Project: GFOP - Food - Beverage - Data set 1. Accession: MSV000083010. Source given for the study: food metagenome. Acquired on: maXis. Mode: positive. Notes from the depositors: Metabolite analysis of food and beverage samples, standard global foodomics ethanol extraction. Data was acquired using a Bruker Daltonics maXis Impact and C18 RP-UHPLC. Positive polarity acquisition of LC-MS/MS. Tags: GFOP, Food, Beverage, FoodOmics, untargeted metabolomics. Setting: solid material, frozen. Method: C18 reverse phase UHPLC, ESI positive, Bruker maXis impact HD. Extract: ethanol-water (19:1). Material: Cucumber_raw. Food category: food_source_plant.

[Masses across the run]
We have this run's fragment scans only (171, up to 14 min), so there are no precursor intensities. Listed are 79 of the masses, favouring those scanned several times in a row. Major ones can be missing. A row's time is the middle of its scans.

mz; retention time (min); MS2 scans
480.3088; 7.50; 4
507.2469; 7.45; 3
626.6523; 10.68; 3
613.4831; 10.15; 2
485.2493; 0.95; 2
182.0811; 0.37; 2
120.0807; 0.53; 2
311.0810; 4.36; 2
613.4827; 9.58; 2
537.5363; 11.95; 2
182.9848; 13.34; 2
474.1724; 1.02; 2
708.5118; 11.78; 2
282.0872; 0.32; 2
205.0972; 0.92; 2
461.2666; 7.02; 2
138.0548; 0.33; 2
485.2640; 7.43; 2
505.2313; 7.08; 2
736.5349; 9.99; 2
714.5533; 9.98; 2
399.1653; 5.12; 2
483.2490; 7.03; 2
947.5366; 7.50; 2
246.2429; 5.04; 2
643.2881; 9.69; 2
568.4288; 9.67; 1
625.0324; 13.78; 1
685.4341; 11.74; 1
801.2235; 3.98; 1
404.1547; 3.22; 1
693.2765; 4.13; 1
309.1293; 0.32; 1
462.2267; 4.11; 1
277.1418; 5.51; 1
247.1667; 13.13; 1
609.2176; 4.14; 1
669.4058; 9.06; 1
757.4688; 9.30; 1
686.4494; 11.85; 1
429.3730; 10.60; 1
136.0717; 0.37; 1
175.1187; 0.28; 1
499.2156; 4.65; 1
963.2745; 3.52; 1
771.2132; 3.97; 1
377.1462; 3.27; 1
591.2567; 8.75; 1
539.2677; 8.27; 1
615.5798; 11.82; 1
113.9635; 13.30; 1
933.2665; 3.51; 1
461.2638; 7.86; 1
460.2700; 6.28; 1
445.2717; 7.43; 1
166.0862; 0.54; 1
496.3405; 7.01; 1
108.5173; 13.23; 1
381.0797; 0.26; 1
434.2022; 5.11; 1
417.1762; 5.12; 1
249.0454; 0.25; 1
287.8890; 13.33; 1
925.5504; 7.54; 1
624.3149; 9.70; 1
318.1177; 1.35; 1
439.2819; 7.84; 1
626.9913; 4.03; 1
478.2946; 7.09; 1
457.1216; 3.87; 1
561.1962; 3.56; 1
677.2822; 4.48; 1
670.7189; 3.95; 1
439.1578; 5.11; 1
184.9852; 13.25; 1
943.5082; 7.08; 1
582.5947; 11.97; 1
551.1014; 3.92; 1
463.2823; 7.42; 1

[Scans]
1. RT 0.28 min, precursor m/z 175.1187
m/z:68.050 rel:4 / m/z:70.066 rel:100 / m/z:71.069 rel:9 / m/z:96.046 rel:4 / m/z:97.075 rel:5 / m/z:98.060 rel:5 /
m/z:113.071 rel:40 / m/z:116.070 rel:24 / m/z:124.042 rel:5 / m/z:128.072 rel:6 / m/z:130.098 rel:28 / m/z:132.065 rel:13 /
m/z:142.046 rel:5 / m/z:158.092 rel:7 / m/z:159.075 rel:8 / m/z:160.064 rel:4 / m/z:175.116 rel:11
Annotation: Likely Arginine, NC(N)=NCCCC(N)C(=O)O (C6H14N4O2, [M+H]+). Confidence 0.83.
Annotated peaks:
  97.075 C5H9N2+
  98.060 C5H8NO+
  113.071 C5H9N2O+
  116.070 C5H10NO2+ from *CCCC(N)C(=O)O
  130.098 C5H12N3O+
  158.092 C6H12N3O2+
Ranked candidates for C6H14N4O2 [M+H]+:
  Arginine, NC(N)=NCCCC(N)C(=O)O, p=0.83
  other, p=0.17

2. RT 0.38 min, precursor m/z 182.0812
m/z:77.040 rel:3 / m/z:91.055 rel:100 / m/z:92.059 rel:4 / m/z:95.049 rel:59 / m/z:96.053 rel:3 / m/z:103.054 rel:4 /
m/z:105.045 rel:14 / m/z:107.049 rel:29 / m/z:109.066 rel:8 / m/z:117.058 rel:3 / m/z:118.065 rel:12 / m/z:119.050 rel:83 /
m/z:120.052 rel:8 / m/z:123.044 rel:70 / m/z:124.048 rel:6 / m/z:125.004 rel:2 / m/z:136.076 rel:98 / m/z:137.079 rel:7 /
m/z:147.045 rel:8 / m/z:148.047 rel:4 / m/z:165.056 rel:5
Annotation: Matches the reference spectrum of Tyrosine. Formula C9H11NO3, ion [M+H]+, structure NC(Cc1ccc(O)cc1)C(=O)O.
Annotated peaks:
  91.055 C7H7+ benzyl/tropylium
  95.049 C6H7O+ from *c1ccc(O)cc1
  103.054 C8H7+
  107.049 C7H7O+ hydroxybenzyl
  118.065 C8H8N+
  119.050 C8H7O+
  123.044 C7H7O2+
  136.076 C8H10NO+ tyrosine immonium
  147.045 C9H7O2+
  165.056 C9H9O3+

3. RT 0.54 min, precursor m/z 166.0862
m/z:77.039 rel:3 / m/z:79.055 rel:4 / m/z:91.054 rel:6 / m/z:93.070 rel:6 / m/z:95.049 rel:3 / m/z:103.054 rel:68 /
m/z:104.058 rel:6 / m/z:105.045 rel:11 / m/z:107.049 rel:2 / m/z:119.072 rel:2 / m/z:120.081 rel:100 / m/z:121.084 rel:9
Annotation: Level 2: Phenylalanine | C9H11NO2 | [M+H]+ | NC(Cc1ccccc1)C(=O)O.
Annotated peaks:
  79.055 C6H7+ from *c1ccccc1
  91.054 C7H7+ benzyl/tropylium
  93.070 C7H9+ from *Cc1ccccc1
  95.049 C6H7O+
  103.054 C8H7+
  120.081 C8H10N+ phenylalanine immonium

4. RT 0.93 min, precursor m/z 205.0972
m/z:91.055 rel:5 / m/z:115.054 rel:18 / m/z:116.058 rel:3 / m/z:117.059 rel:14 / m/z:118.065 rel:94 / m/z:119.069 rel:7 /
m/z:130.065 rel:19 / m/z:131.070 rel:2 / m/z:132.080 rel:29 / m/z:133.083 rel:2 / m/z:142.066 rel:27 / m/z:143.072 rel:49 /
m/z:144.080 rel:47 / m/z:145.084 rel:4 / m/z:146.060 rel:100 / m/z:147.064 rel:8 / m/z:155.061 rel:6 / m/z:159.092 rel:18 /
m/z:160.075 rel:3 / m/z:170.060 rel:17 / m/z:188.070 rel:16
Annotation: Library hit: Tryptophan; C11H12N2O2; [M+H]+; NC(Cc1c[nH]c2ccccc12)C(=O)O.
Annotated peaks:
  91.055 C7H7+
  115.054 C9H7+
  118.065 C8H8N+ from *c1c[nH]c2ccccc12
  130.065 C9H8N+ indolylmethyl (quinolinium)
  132.080 C9H10N+ from *Cc1c[nH]c2ccccc12
  142.066 C10H8N+
  143.072 C10H9N+•
  144.080 C10H10N+
  146.060 C9H8NO+
  159.092 C10H11N2+ tryptophan immonium
  170.060 C11H8NO+
  188.070 C11H10NO2+

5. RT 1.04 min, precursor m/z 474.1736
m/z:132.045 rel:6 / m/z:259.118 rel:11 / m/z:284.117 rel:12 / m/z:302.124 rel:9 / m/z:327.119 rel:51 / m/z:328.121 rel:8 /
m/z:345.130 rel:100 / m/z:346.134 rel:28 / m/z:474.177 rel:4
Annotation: Likely Folinic acid, Nc1nc(=O)c2c([nH]1)NCC(CNc1ccc(C(=O)NC(CCC(=O)O)C(=O)O)cc1)N2C=O (C20H23N7O7, [M+H]+). Confidence 0.75.
Annotated peaks:
  345.130 C15H17N6O4+
  474.177 C20H24N7O7+ precursor
Ranked candidates for C20H23N7O7 [M+H]+:
  Folinic acid, Nc1nc(=O)c2c([nH]1)NCC(CNc1ccc(C(=O)NC(CCC(=O)O)C(=O)O)cc1)N2C=O, p=0.75
  CN1C(=O)c2nc(N)nc(=O)n2CC1CNc1ccc(C(=O)NC(CCC(=O)O)C(=O)O)cc1, p=0.05
  10-Formyltetrahydrofolate, Nc1nc2c(c(=O)[nH]1)NC(CN(C=O)c1ccc(C(=O)NC(CCC(=O)O)C(=O)O)cc1)CN2, p=0.03
  other, p=0.17

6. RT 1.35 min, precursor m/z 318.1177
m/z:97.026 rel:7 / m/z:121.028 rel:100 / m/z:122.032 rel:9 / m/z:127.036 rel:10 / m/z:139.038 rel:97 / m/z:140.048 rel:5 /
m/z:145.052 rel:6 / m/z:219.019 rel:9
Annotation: Tentatively Benzoic acid + 1O, O-Hex, O=C(O)c1ccc(OC2OC(CO)C(O)C(O)C2O)cc1 or a related isomer (C13H16O8, [M+NH4]+). Confidence 0.61.
Annotated peaks:
  121.028 C7H5O2+
  139.038 C7H7O3+
Ranked candidates for C13H16O8 [M+NH4]+:
  Benzoic acid + 1O, O-Hex, O=C(O)c1ccc(OC2OC(CO)C(O)C(O)C2O)cc1, p=0.14
  glucosyl salicylate, O=C(OC1OC(CO)C(O)C(O)C1O)c1ccccc1O, p=0.04
  1-(4-Hydroxybenzoyl)glucose, O=C(OC1OC(CO)C(O)C(O)C1O)c1ccc(O)cc1, p=0.04
  other, p=0.78

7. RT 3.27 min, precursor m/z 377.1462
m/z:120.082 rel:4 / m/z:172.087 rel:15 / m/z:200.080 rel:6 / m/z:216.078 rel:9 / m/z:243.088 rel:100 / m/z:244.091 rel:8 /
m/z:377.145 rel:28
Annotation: Riboflavin, Cc1cc2nc3c(=O)[nH]c(=O)nc-3n(CC(O)C(O)C(O)CO)c2cc1C; C17H20N4O6, [M+H]+. No standard was run. Confidence 0.95.
Annotated peaks:
  172.087 C10H10N3+
  377.145 C17H21N4O6+ precursor
Ranked candidates for C17H20N4O6 [M+H]+:
  Riboflavin, Cc1cc2nc3c(=O)[nH]c(=O)nc-3n(CC(O)C(O)C(O)CO)c2cc1C, p=0.95
  other, p=0.05

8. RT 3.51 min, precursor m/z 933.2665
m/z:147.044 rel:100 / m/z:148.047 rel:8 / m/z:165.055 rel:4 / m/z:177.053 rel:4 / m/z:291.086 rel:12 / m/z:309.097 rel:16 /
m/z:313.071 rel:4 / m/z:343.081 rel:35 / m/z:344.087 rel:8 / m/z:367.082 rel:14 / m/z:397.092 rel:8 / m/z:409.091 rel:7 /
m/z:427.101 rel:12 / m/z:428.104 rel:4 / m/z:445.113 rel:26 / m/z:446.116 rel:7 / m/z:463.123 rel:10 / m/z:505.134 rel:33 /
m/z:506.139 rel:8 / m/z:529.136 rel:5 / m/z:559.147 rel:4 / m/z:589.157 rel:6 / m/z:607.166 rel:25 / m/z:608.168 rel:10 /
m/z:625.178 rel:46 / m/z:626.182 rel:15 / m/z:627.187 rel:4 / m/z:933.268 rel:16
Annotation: C43H48O23, [M+H]+, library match (level 2). SMILES COc1cc(-c2cc(=O)c3c(O)c(C4OC(CO)C(O)C(OC5OC(CO)C(O)C(O)C5OC5OC(CO)C(O)C(O)C5O)C4OC(=O)C=Cc4ccc(O)cc4)c(O)cc3o2)ccc1O Stereochemistry is not determined.
Annotated peaks:
  147.044 C9H7O2+
  165.055 C9H9O3+
  291.086 C15H15O6+
  309.097 C15H17O7+
  313.071 C17H13O6+
  343.081 C18H15O7+
  367.082 C20H15O7+
  397.092 C21H17O8+
  409.091 C22H17O8+
  427.101 C22H19O9+
  445.113 C22H21O10+
  463.123 C22H23O11+
  505.134 C24H25O12+
  589.157 C28H29O14+
  607.166 C28H31O15+
  933.268 C43H49O23+ precursor

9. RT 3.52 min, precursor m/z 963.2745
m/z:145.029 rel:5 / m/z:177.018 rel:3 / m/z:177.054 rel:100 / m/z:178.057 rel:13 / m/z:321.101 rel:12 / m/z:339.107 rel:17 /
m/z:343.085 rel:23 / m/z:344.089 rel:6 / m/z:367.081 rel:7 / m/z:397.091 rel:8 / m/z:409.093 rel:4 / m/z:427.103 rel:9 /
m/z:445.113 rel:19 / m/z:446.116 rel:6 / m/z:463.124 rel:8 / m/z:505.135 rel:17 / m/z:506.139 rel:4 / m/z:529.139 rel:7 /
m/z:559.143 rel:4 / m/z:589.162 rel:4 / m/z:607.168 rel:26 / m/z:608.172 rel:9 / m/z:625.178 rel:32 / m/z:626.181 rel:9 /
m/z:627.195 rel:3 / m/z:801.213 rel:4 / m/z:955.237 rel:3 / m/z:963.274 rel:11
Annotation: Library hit: c1cc(C=CC(=O)OC2C(c3c(O)cc4oc(-c5ccc(O)c(OC)c5)cc(=O)c4c3O)OC(CO)C(O)C2OC2OC(CO)C(O)C(O)C2OC2OC(CO)C(O)C(O)C2O)cc(OC)c1O; C44H50O24; [M+H]+. Stereochemistry is not determined.
Annotated peaks:
  145.029 C9H5O2+
  177.054 C10H9O3+
  321.101 C9H21O12+
  339.107 C16H19O8+
  343.085 C11H19O12+
  367.081 C20H15O7+
  409.093 C22H17O8+
  427.103 C22H19O9+
  445.113 C22H21O10+
  463.124 C22H23O11+
  505.135 C24H25O12+
  589.162 C21H33O19+
  963.274 C44H51O24+ precursor

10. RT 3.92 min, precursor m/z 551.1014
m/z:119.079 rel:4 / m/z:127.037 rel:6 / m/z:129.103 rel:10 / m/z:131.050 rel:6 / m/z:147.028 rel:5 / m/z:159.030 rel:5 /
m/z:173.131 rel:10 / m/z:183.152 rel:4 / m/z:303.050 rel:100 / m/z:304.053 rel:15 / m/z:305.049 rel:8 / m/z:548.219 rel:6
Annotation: Formula C24H22O15, ion [M+H]+. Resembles Quercetin 3-O-malonylglucoside (O=C(O)CC(=O)OCC1OC(Oc2c(-c3ccc(O)c(O)c3)oc3cc(O)cc(O)c3c2=O)C(O)C(O)C1O) but not peak for peak; possibly an isomer.
Annotated peaks:
  303.050 C15H11O7+
  305.049 C11H13O10+

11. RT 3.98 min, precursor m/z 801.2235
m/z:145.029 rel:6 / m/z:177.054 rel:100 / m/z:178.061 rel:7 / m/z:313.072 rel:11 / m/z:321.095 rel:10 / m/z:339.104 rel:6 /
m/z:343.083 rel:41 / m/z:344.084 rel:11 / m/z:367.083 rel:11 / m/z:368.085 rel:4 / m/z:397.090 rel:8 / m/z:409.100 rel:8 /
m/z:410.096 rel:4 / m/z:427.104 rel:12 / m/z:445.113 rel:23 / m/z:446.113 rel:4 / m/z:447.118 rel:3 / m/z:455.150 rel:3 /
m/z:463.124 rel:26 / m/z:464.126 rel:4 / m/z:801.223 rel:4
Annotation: isoscoparin 2''-[6-(E)-feruloylglucoside], COc1cc(C=CC(=O)OCC2OC(OC3C(c4c(O)cc5oc(-c6ccc(O)c(OC)c6)cc(=O)c5c4O)OC(CO)C(O)C3O)C(O)C(O)C2O)ccc1O or a close isomer (C38H40O19, [M+H]+). Confidence 0.94.
Annotated peaks:
  145.029 C9H5O2+
  177.054 C10H9O3+
  313.072 C17H13O6+
  321.095 C16H17O7+
  343.083 C18H15O7+
  367.083 C20H15O7+
  397.090 C21H17O8+
  427.104 C22H19O9+
  445.113 C22H21O10+
  463.124 C22H23O11+
  801.223 C38H41O19+ precursor

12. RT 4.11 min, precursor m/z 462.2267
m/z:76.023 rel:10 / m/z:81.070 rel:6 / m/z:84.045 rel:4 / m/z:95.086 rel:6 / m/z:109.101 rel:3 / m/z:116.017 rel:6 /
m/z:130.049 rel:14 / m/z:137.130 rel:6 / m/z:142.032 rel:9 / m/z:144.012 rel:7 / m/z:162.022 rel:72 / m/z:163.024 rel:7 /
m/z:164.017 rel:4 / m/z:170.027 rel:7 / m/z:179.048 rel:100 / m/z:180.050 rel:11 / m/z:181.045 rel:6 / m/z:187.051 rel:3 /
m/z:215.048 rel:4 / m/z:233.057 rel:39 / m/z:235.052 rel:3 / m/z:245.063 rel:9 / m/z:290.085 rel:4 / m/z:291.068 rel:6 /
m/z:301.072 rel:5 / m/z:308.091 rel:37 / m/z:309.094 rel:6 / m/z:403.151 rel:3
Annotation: C20H35N3O7S, [M+H]+: C(=O)(O)C(CCC(=O)NC(CS)C(=O)NCC(=O)O)NC(=O)CCCCCCCCC or an isomer (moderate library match).
Annotated peaks:
  81.070 C6H9+
  84.045 C4H6NO+
  95.086 C7H11+
  109.101 C8H13+
  116.017 C4H6NOS+
  130.049 C5H8NO3+
  142.032 C6H8NOS+
  144.012 C5H6NO2S+
  162.022 C5H8NO3S+
  170.027 C7H8NO2S+
  179.048 C5H11N2O3S+
  215.048 C8H11N2O3S+
  233.057 C11H9N2O4+
  245.063 C14H13O2S+
  308.091 C10H18N3O6S+

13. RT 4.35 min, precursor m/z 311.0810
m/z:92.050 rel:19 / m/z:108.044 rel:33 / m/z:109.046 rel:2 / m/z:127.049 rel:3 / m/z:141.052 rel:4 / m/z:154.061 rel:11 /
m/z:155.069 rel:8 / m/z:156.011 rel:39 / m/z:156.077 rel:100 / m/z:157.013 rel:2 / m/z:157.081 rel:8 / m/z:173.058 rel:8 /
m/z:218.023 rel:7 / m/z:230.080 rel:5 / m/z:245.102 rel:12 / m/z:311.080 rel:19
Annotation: Likely Sulfadimethoxine, COc1cc(NS(=O)(=O)c2ccc(N)cc2)nc(OC)n1 (C12H14N4O4S, [M+H]+). Confidence 0.79. Likely class: Benzene and substituted derivatives.
Annotated peaks:
  92.050 C6H6N+ from *c1ccc(N)cc1
  108.044 C6H6NO+
  154.061 C6H8N3O2+ from *Nc1cc(OC)nc(OC)n1
  156.011 C6H6NO2S+ from *S(=O)(=O)c1ccc(N)cc1
  156.077 C6H10N3O2+ from *Nc1cc(OC)nc(OC)n1
  218.023 C6H8N3O4S+ from *S(=O)(=O)Nc1cc(OC)nc(OC)n1
  245.102 C12H13N4O2+
  311.080 C12H15N4O4S+ precursor
Ranked candidates for C12H14N4O4S [M+H]+:
  Sulfadimethoxine, COc1cc(NS(=O)(=O)c2ccc(N)cc2)nc(OC)n1, p=0.79
  sulphamoprine, COc1cc(OC)nc(NS(=O)(=O)c2ccc(N)cc2)n1, p=0.09
  Sulfadoxine, COc1ncnc(NS(=O)(=O)c2ccc(N)cc2)c1OC, p=0.05
  other, p=0.07

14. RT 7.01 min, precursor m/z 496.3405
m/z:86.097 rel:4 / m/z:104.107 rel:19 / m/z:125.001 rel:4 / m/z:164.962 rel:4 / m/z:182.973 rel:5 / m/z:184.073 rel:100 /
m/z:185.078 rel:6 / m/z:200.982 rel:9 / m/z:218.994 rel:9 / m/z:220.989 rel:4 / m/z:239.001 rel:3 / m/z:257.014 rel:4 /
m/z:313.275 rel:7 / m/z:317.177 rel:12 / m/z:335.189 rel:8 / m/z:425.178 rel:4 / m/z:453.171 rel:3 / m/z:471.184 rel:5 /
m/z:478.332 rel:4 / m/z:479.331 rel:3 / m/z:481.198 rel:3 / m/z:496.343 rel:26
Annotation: Level 3: LPC 16:0 | C24H50NO7P | [M+H]+.
Annotated peaks:
  104.107 C5H14NO+
  184.073 C5H15NO4P+
  496.343 C24H51NO7P+ precursor

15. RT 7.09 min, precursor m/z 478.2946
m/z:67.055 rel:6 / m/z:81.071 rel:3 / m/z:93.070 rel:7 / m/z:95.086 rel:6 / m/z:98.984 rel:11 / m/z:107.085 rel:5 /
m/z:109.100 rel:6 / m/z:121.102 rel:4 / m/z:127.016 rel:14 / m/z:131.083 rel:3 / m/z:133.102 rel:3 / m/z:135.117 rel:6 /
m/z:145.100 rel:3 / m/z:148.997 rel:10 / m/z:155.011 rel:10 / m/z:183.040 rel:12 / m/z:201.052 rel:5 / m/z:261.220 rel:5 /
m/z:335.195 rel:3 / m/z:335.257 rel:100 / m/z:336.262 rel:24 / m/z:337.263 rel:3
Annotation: Tentatively CCC=CCC=CCC=CCCCCCCCC(=O)OCC(O)COP(=O)(O)OCC or a related isomer (C23H41O7P, [M+NH4]+). Confidence 0.57.
Annotated peaks:
  67.055 C5H7+
  93.070 C7H9+
  95.086 C7H11+
  98.984 H4O4P+
  107.085 C8H11+
  109.100 C8H13+
  127.016 C2H8O4P+
  135.117 C10H15+
  201.052 C5H14O6P+
  261.220 C18H29O+
  335.257 C21H35O3+

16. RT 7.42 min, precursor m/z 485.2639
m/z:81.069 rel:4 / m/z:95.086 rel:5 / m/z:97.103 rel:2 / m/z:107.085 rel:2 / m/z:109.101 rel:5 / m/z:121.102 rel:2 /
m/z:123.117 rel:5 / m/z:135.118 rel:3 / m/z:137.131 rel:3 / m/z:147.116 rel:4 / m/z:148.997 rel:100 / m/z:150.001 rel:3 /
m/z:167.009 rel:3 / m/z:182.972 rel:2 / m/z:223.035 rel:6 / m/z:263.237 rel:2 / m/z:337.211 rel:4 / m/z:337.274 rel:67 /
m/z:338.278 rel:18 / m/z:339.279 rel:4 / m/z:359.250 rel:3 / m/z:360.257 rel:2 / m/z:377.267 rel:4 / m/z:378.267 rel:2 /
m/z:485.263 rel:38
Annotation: Tentatively CCCCCC=CCC=CCCCCCCCC(=O)OCC(O)COP(=O)(O)OCC or a related isomer (C23H43O7P, [M+Na]+). Confidence 0.52.
Annotated peaks:
  81.069 C6H9+
  95.086 C7H11+
  109.101 C8H13+
  123.117 C9H15+
  148.997 C2H7NaO4P+
  223.035 C5H13NaO6P+
  337.274 C21H37O3+
  485.263 C23H43NaO7P+ precursor
Ranked candidates for C23H43O7P [M+Na]+:
  CCCCCC=CCC=CCCCCCCCC(=O)OCC(O)COP(=O)(O)OCC, p=0.35
  CCCCCC=CCC=CCCCCCCCC(=O)OCC(O)COP(=O)(OC)OC (in silico), p=0.07
  other, p=0.58

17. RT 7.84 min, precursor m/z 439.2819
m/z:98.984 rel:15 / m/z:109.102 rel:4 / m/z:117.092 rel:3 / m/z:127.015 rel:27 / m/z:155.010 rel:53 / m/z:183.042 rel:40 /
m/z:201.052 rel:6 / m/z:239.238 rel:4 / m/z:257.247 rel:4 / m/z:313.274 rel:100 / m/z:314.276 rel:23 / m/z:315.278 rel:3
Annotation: Tentatively CCCCCCCCCCCCCCCC(=O)OCC(O)COP(=O)(O)OCC or a related isomer (C21H43O7P, [M+H]+). Confidence 0.69.
Annotated peaks:
  98.984 H4O4P+
  127.015 C2H8O4P+
  155.010 C3H8O5P+
  183.042 C5H12O5P+
  201.052 C5H14O6P+
  313.274 C19H37O3+

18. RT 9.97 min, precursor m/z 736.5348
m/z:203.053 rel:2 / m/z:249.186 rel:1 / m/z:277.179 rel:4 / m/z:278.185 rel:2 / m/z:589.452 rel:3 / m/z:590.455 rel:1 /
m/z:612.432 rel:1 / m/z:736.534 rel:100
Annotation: A weak lead: HexCer 34:2;O3, C40H75NO9, [M+Na]+. This ion alone may not settle the call. Confidence 0.92.
Annotated peaks:
  203.053 C6H12NaO6+
  249.186 C16H25O2+
  277.179 C17H25O3+
  736.534 C40H75NNaO9+ precursor

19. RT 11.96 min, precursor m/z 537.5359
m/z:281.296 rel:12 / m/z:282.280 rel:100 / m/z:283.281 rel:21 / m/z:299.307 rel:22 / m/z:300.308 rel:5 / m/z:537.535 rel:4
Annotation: Tentatively N-[2-(hexadecanoylamino)ethyl]hexadecanamide, CCCCCCCCCCCCCCCC(=O)NCCNC(=O)CCCCCCCCCCCCCCC or a related isomer (C34H68N2O2, [M+H]+). Confidence 0.68.
Annotated peaks:
  281.296 C18H37N2+
  282.280 C18H36NO+
  299.307 C18H39N2O+
  537.535 C34H69N2O2+ precursor

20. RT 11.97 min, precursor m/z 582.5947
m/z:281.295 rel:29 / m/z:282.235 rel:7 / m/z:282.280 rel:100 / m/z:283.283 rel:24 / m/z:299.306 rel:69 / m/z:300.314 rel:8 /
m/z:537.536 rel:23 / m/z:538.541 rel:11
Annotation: [M+NH4]+ of C36H72N2O2; probably N-[2-(hexadecanoylamino)ethyl]octadecanamide, CCCCCCCCCCCCCCCCCC(=O)NCCNC(=O)CCCCCCCCCCCCCCC or a near isomer. Confidence 0.71.
Annotated peaks:
  281.295 C18H37N2+
  282.280 C18H36NO+
  299.306 C18H39N2O+
  537.536 C34H69N2O2+

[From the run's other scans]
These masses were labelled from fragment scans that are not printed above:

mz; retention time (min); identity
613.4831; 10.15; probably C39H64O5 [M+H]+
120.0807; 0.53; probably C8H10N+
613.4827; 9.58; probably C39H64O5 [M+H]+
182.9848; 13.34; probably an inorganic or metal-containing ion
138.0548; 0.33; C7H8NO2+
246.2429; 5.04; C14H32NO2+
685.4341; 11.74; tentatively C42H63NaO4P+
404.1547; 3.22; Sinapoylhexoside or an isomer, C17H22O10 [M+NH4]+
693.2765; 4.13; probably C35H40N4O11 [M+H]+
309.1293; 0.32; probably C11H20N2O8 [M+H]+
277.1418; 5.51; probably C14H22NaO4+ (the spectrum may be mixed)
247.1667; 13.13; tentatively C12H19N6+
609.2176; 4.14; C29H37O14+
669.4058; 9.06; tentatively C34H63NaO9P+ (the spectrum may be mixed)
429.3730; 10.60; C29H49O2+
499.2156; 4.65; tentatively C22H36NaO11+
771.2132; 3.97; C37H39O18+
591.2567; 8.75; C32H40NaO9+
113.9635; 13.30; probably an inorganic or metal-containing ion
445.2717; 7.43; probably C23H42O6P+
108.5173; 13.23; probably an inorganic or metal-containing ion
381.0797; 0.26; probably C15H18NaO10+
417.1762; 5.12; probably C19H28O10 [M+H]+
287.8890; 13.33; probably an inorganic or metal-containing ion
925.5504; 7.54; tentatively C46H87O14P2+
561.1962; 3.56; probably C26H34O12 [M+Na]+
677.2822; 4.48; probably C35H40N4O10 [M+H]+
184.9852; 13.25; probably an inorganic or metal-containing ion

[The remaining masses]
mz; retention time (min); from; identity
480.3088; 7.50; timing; probably [M+NH4]+ of the molecule that gives 485.2640 (tentatively CCCCCC=CCC=CCCCCCCCC(=O)OCC(O)COP(=O)(O)OCC or an isomer)
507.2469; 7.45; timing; probably [M+2Na-H]+ of the molecule that gives 485.2640 (tentatively CCCCCC=CCC=CCCCCCCCC(=O)OCC(O)COP(=O)(O)OCC or an isomer)
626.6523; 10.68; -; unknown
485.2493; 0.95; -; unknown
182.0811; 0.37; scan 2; putatively Tyrosine, C9H11NO3 [M+H]+
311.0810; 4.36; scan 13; likely Sulfadimethoxine, C12H14N4O4S [M+H]+, often an added standard
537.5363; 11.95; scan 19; tentatively N-[2-(hexadecanoylamino)ethyl]hexadecanamide or an isomer, C34H68N2O2 [M+H]+, usually a lab contaminant
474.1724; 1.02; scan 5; likely Folinic acid, C20H23N7O7 [M+H]+
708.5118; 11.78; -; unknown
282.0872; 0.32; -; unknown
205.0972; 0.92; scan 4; putatively Tryptophan, C11H12N2O2 [M+H]+
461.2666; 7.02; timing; probably [M+H]+ of the molecule that gives 478.2946 (tentatively CCC=CCC=CCC=CCCCCCCCC(=O)OCC(O)COP(=O)(O)OCC or an isomer)
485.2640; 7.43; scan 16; tentatively CCCCCC=CCC=CCCCCCCCC(=O)OCC(O)COP(=O)(O)OCC or an isomer, C23H43O7P [M+Na]+
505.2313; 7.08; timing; probably [M+2Na-H]+ of the molecule that gives 478.2946 (tentatively CCC=CCC=CCC=CCCCCCCCC(=O)OCC(O)COP(=O)(O)OCC or an isomer)
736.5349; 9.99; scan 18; tentatively HexCer 34:2;O3, C40H75NO9 [M+Na]+
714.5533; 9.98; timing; probably [M+H]+ of the molecule that gives 736.5349 (tentatively HexCer 34:2;O3)
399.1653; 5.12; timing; probably [M+H-H2O]+ of the molecule that gives 417.1762 (C19H28O10)
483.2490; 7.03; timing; probably [M+Na]+ of the molecule that gives 478.2946 (tentatively CCC=CCC=CCC=CCCCCCCCC(=O)OCC(O)COP(=O)(O)OCC or an isomer)
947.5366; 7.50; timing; probably [2M+Na]+ of the molecule that gives 485.2640 (tentatively CCCCCC=CCC=CCCCCCCCC(=O)OCC(O)COP(=O)(O)OCC or an isomer)
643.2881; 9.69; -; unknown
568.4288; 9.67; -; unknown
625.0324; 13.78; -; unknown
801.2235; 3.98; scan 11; isoscoparin 2''-[6-(E)-feruloylglucoside] or an isomer, C38H40O19 [M+H]+
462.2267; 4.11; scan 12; tentatively CCCCCCCCCC(=O)NC(CCC(=O)NC(CS)C(=O)NCC(=O)O)C(=O)O or an isomer, C20H35N3O7S [M+H]+
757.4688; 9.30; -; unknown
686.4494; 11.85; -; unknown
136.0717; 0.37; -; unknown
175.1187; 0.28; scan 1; likely Arginine, C6H14N4O2 [M+H]+
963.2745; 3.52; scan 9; putatively COc1cc(C=CC(=O)OC2C(c3c(O)cc4oc(-c5ccc(O)c(OC)c5)cc(=O)c4c3O)OC(CO)C(O)C2OC2OC(CO)C(O)C(O)C2OC2OC(CO)C(O)C(O)C2O)ccc1O or an isomer, C44H50O24 [M+H]+
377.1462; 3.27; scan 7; Riboflavin, C17H20N4O6 [M+H]+
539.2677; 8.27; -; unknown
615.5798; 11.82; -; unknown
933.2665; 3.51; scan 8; putatively COc1cc(-c2cc(=O)c3c(O)c(C4OC(CO)C(O)C(OC5OC(CO)C(O)C(O)C5OC5OC(CO)C(O)C(O)C5O)C4OC(=O)C=Cc4ccc(O)cc4)c(O)cc3o2)ccc1O or an isomer, C43H48O23 [M+H]+
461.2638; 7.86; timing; probably [M+Na]+ of the molecule that gives 439.2819 (tentatively CCCCCCCCCCCCCCCC(=O)OCC(O)COP(=O)(O)OCC or an isomer)
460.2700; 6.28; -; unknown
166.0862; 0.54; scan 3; putatively Phenylalanine, C9H11NO2 [M+H]+
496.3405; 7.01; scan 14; LPC 16:0, C24H50NO7P [M+H]+
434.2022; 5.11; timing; probably [M+NH4]+ of the molecule that gives 417.1762 (C19H28O10)
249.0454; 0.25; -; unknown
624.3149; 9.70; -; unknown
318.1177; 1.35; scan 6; tentatively Benzoic acid + 1O, O-Hex or an isomer, C13H16O8 [M+NH4]+
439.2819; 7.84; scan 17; tentatively CCCCCCCCCCCCCCCC(=O)OCC(O)COP(=O)(O)OCC or an isomer, C21H43O7P [M+H]+
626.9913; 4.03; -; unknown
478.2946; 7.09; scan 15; tentatively CCC=CCC=CCC=CCCCCCCCC(=O)OCC(O)COP(=O)(O)OCC or an isomer, C23H41O7P [M+NH4]+
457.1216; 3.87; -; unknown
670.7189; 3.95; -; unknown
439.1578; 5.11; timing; probably [M+Na]+ of the molecule that gives 417.1762 (C19H28O10)
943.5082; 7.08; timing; probably [2M+Na]+ of the molecule that gives 478.2946 (tentatively CCC=CCC=CCC=CCCCCCCCC(=O)OCC(O)COP(=O)(O)OCC or an isomer)
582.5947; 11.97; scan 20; likely N-[2-(hexadecanoylamino)ethyl]octadecanamide or an isomer, C36H72N2O2 [M+NH4]+, usually a lab contaminant
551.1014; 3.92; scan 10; tentatively Quercetin 3-O-malonylglucoside or an isomer, C24H22O15 [M+H]+
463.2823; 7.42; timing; probably [M+H]+ of the molecule that gives 485.2640 (tentatively CCCCCC=CCC=CCCCCCCCC(=O)OCC(O)COP(=O)(O)OCC or an isomer)

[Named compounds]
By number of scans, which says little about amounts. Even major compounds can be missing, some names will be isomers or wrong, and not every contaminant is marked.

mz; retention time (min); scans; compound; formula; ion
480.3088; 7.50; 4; tentatively CCCCCC=CCC=CCCCCCCCC(=O)OCC(O)COP(=O)(O)OCC or an isomer; C23H43O7P; probably [M+NH4]+
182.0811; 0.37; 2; putatively Tyrosine; C9H11NO3; [M+H]+
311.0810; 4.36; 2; likely Sulfadimethoxine, often an added standard; C12H14N4O4S; [M+H]+
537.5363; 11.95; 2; tentatively N-[2-(hexadecanoylamino)ethyl]hexadecanamide or an isomer, usually a lab contaminant; C34H68N2O2; [M+H]+
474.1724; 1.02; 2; likely Folinic acid; C20H23N7O7; [M+H]+
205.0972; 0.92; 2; putatively Tryptophan; C11H12N2O2; [M+H]+
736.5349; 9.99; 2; tentatively HexCer 34:2;O3; C40H75NO9; [M+Na]+
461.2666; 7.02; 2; tentatively CCC=CCC=CCC=CCCCCCCCC(=O)OCC(O)COP(=O)(O)OCC or an isomer; C23H41O7P; probably [M+H]+
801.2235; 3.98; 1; isoscoparin 2''-[6-(E)-feruloylglucoside] or an isomer; C38H40O19; [M+H]+
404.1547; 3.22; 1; Sinapoylhexoside or an isomer; C17H22O10; [M+NH4]+
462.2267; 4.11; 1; tentatively CCCCCCCCCC(=O)NC(CCC(=O)NC(CS)C(=O)NCC(=O)O)C(=O)O or an isomer; C20H35N3O7S; [M+H]+
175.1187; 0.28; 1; likely Arginine; C6H14N4O2; [M+H]+
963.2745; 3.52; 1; putatively COc1cc(C=CC(=O)OC2C(c3c(O)cc4oc(-c5ccc(O)c(OC)c5)cc(=O)c4c3O)OC(CO)C(O)C2OC2OC(CO)C(O)C(O)C2OC2OC(CO)C(O)C(O)C2O)ccc1O or an isomer; C44H50O24; [M+H]+
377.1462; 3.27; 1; Riboflavin; C17H20N4O6; [M+H]+
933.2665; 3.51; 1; putatively COc1cc(-c2cc(=O)c3c(O)c(C4OC(CO)C(O)C(OC5OC(CO)C(O)C(O)C5OC5OC(CO)C(O)C(O)C5O)C4OC(=O)C=Cc4ccc(O)cc4)c(O)cc3o2)ccc1O or an isomer; C43H48O23; [M+H]+
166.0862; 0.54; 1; putatively Phenylalanine; C9H11NO2; [M+H]+
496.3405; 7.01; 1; LPC 16:0; C24H50NO7P; [M+H]+
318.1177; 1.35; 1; tentatively Benzoic acid + 1O, O-Hex or an isomer; C13H16O8; [M+NH4]+
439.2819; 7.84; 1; tentatively CCCCCCCCCCCCCCCC(=O)OCC(O)COP(=O)(O)OCC or an isomer; C21H43O7P; [M+H]+
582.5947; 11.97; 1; likely N-[2-(hexadecanoylamino)ethyl]octadecanamide or an isomer, usually a lab contaminant; C36H72N2O2; [M+NH4]+
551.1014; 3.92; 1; tentatively Quercetin 3-O-malonylglucoside or an isomer; C24H22O15; [M+H]+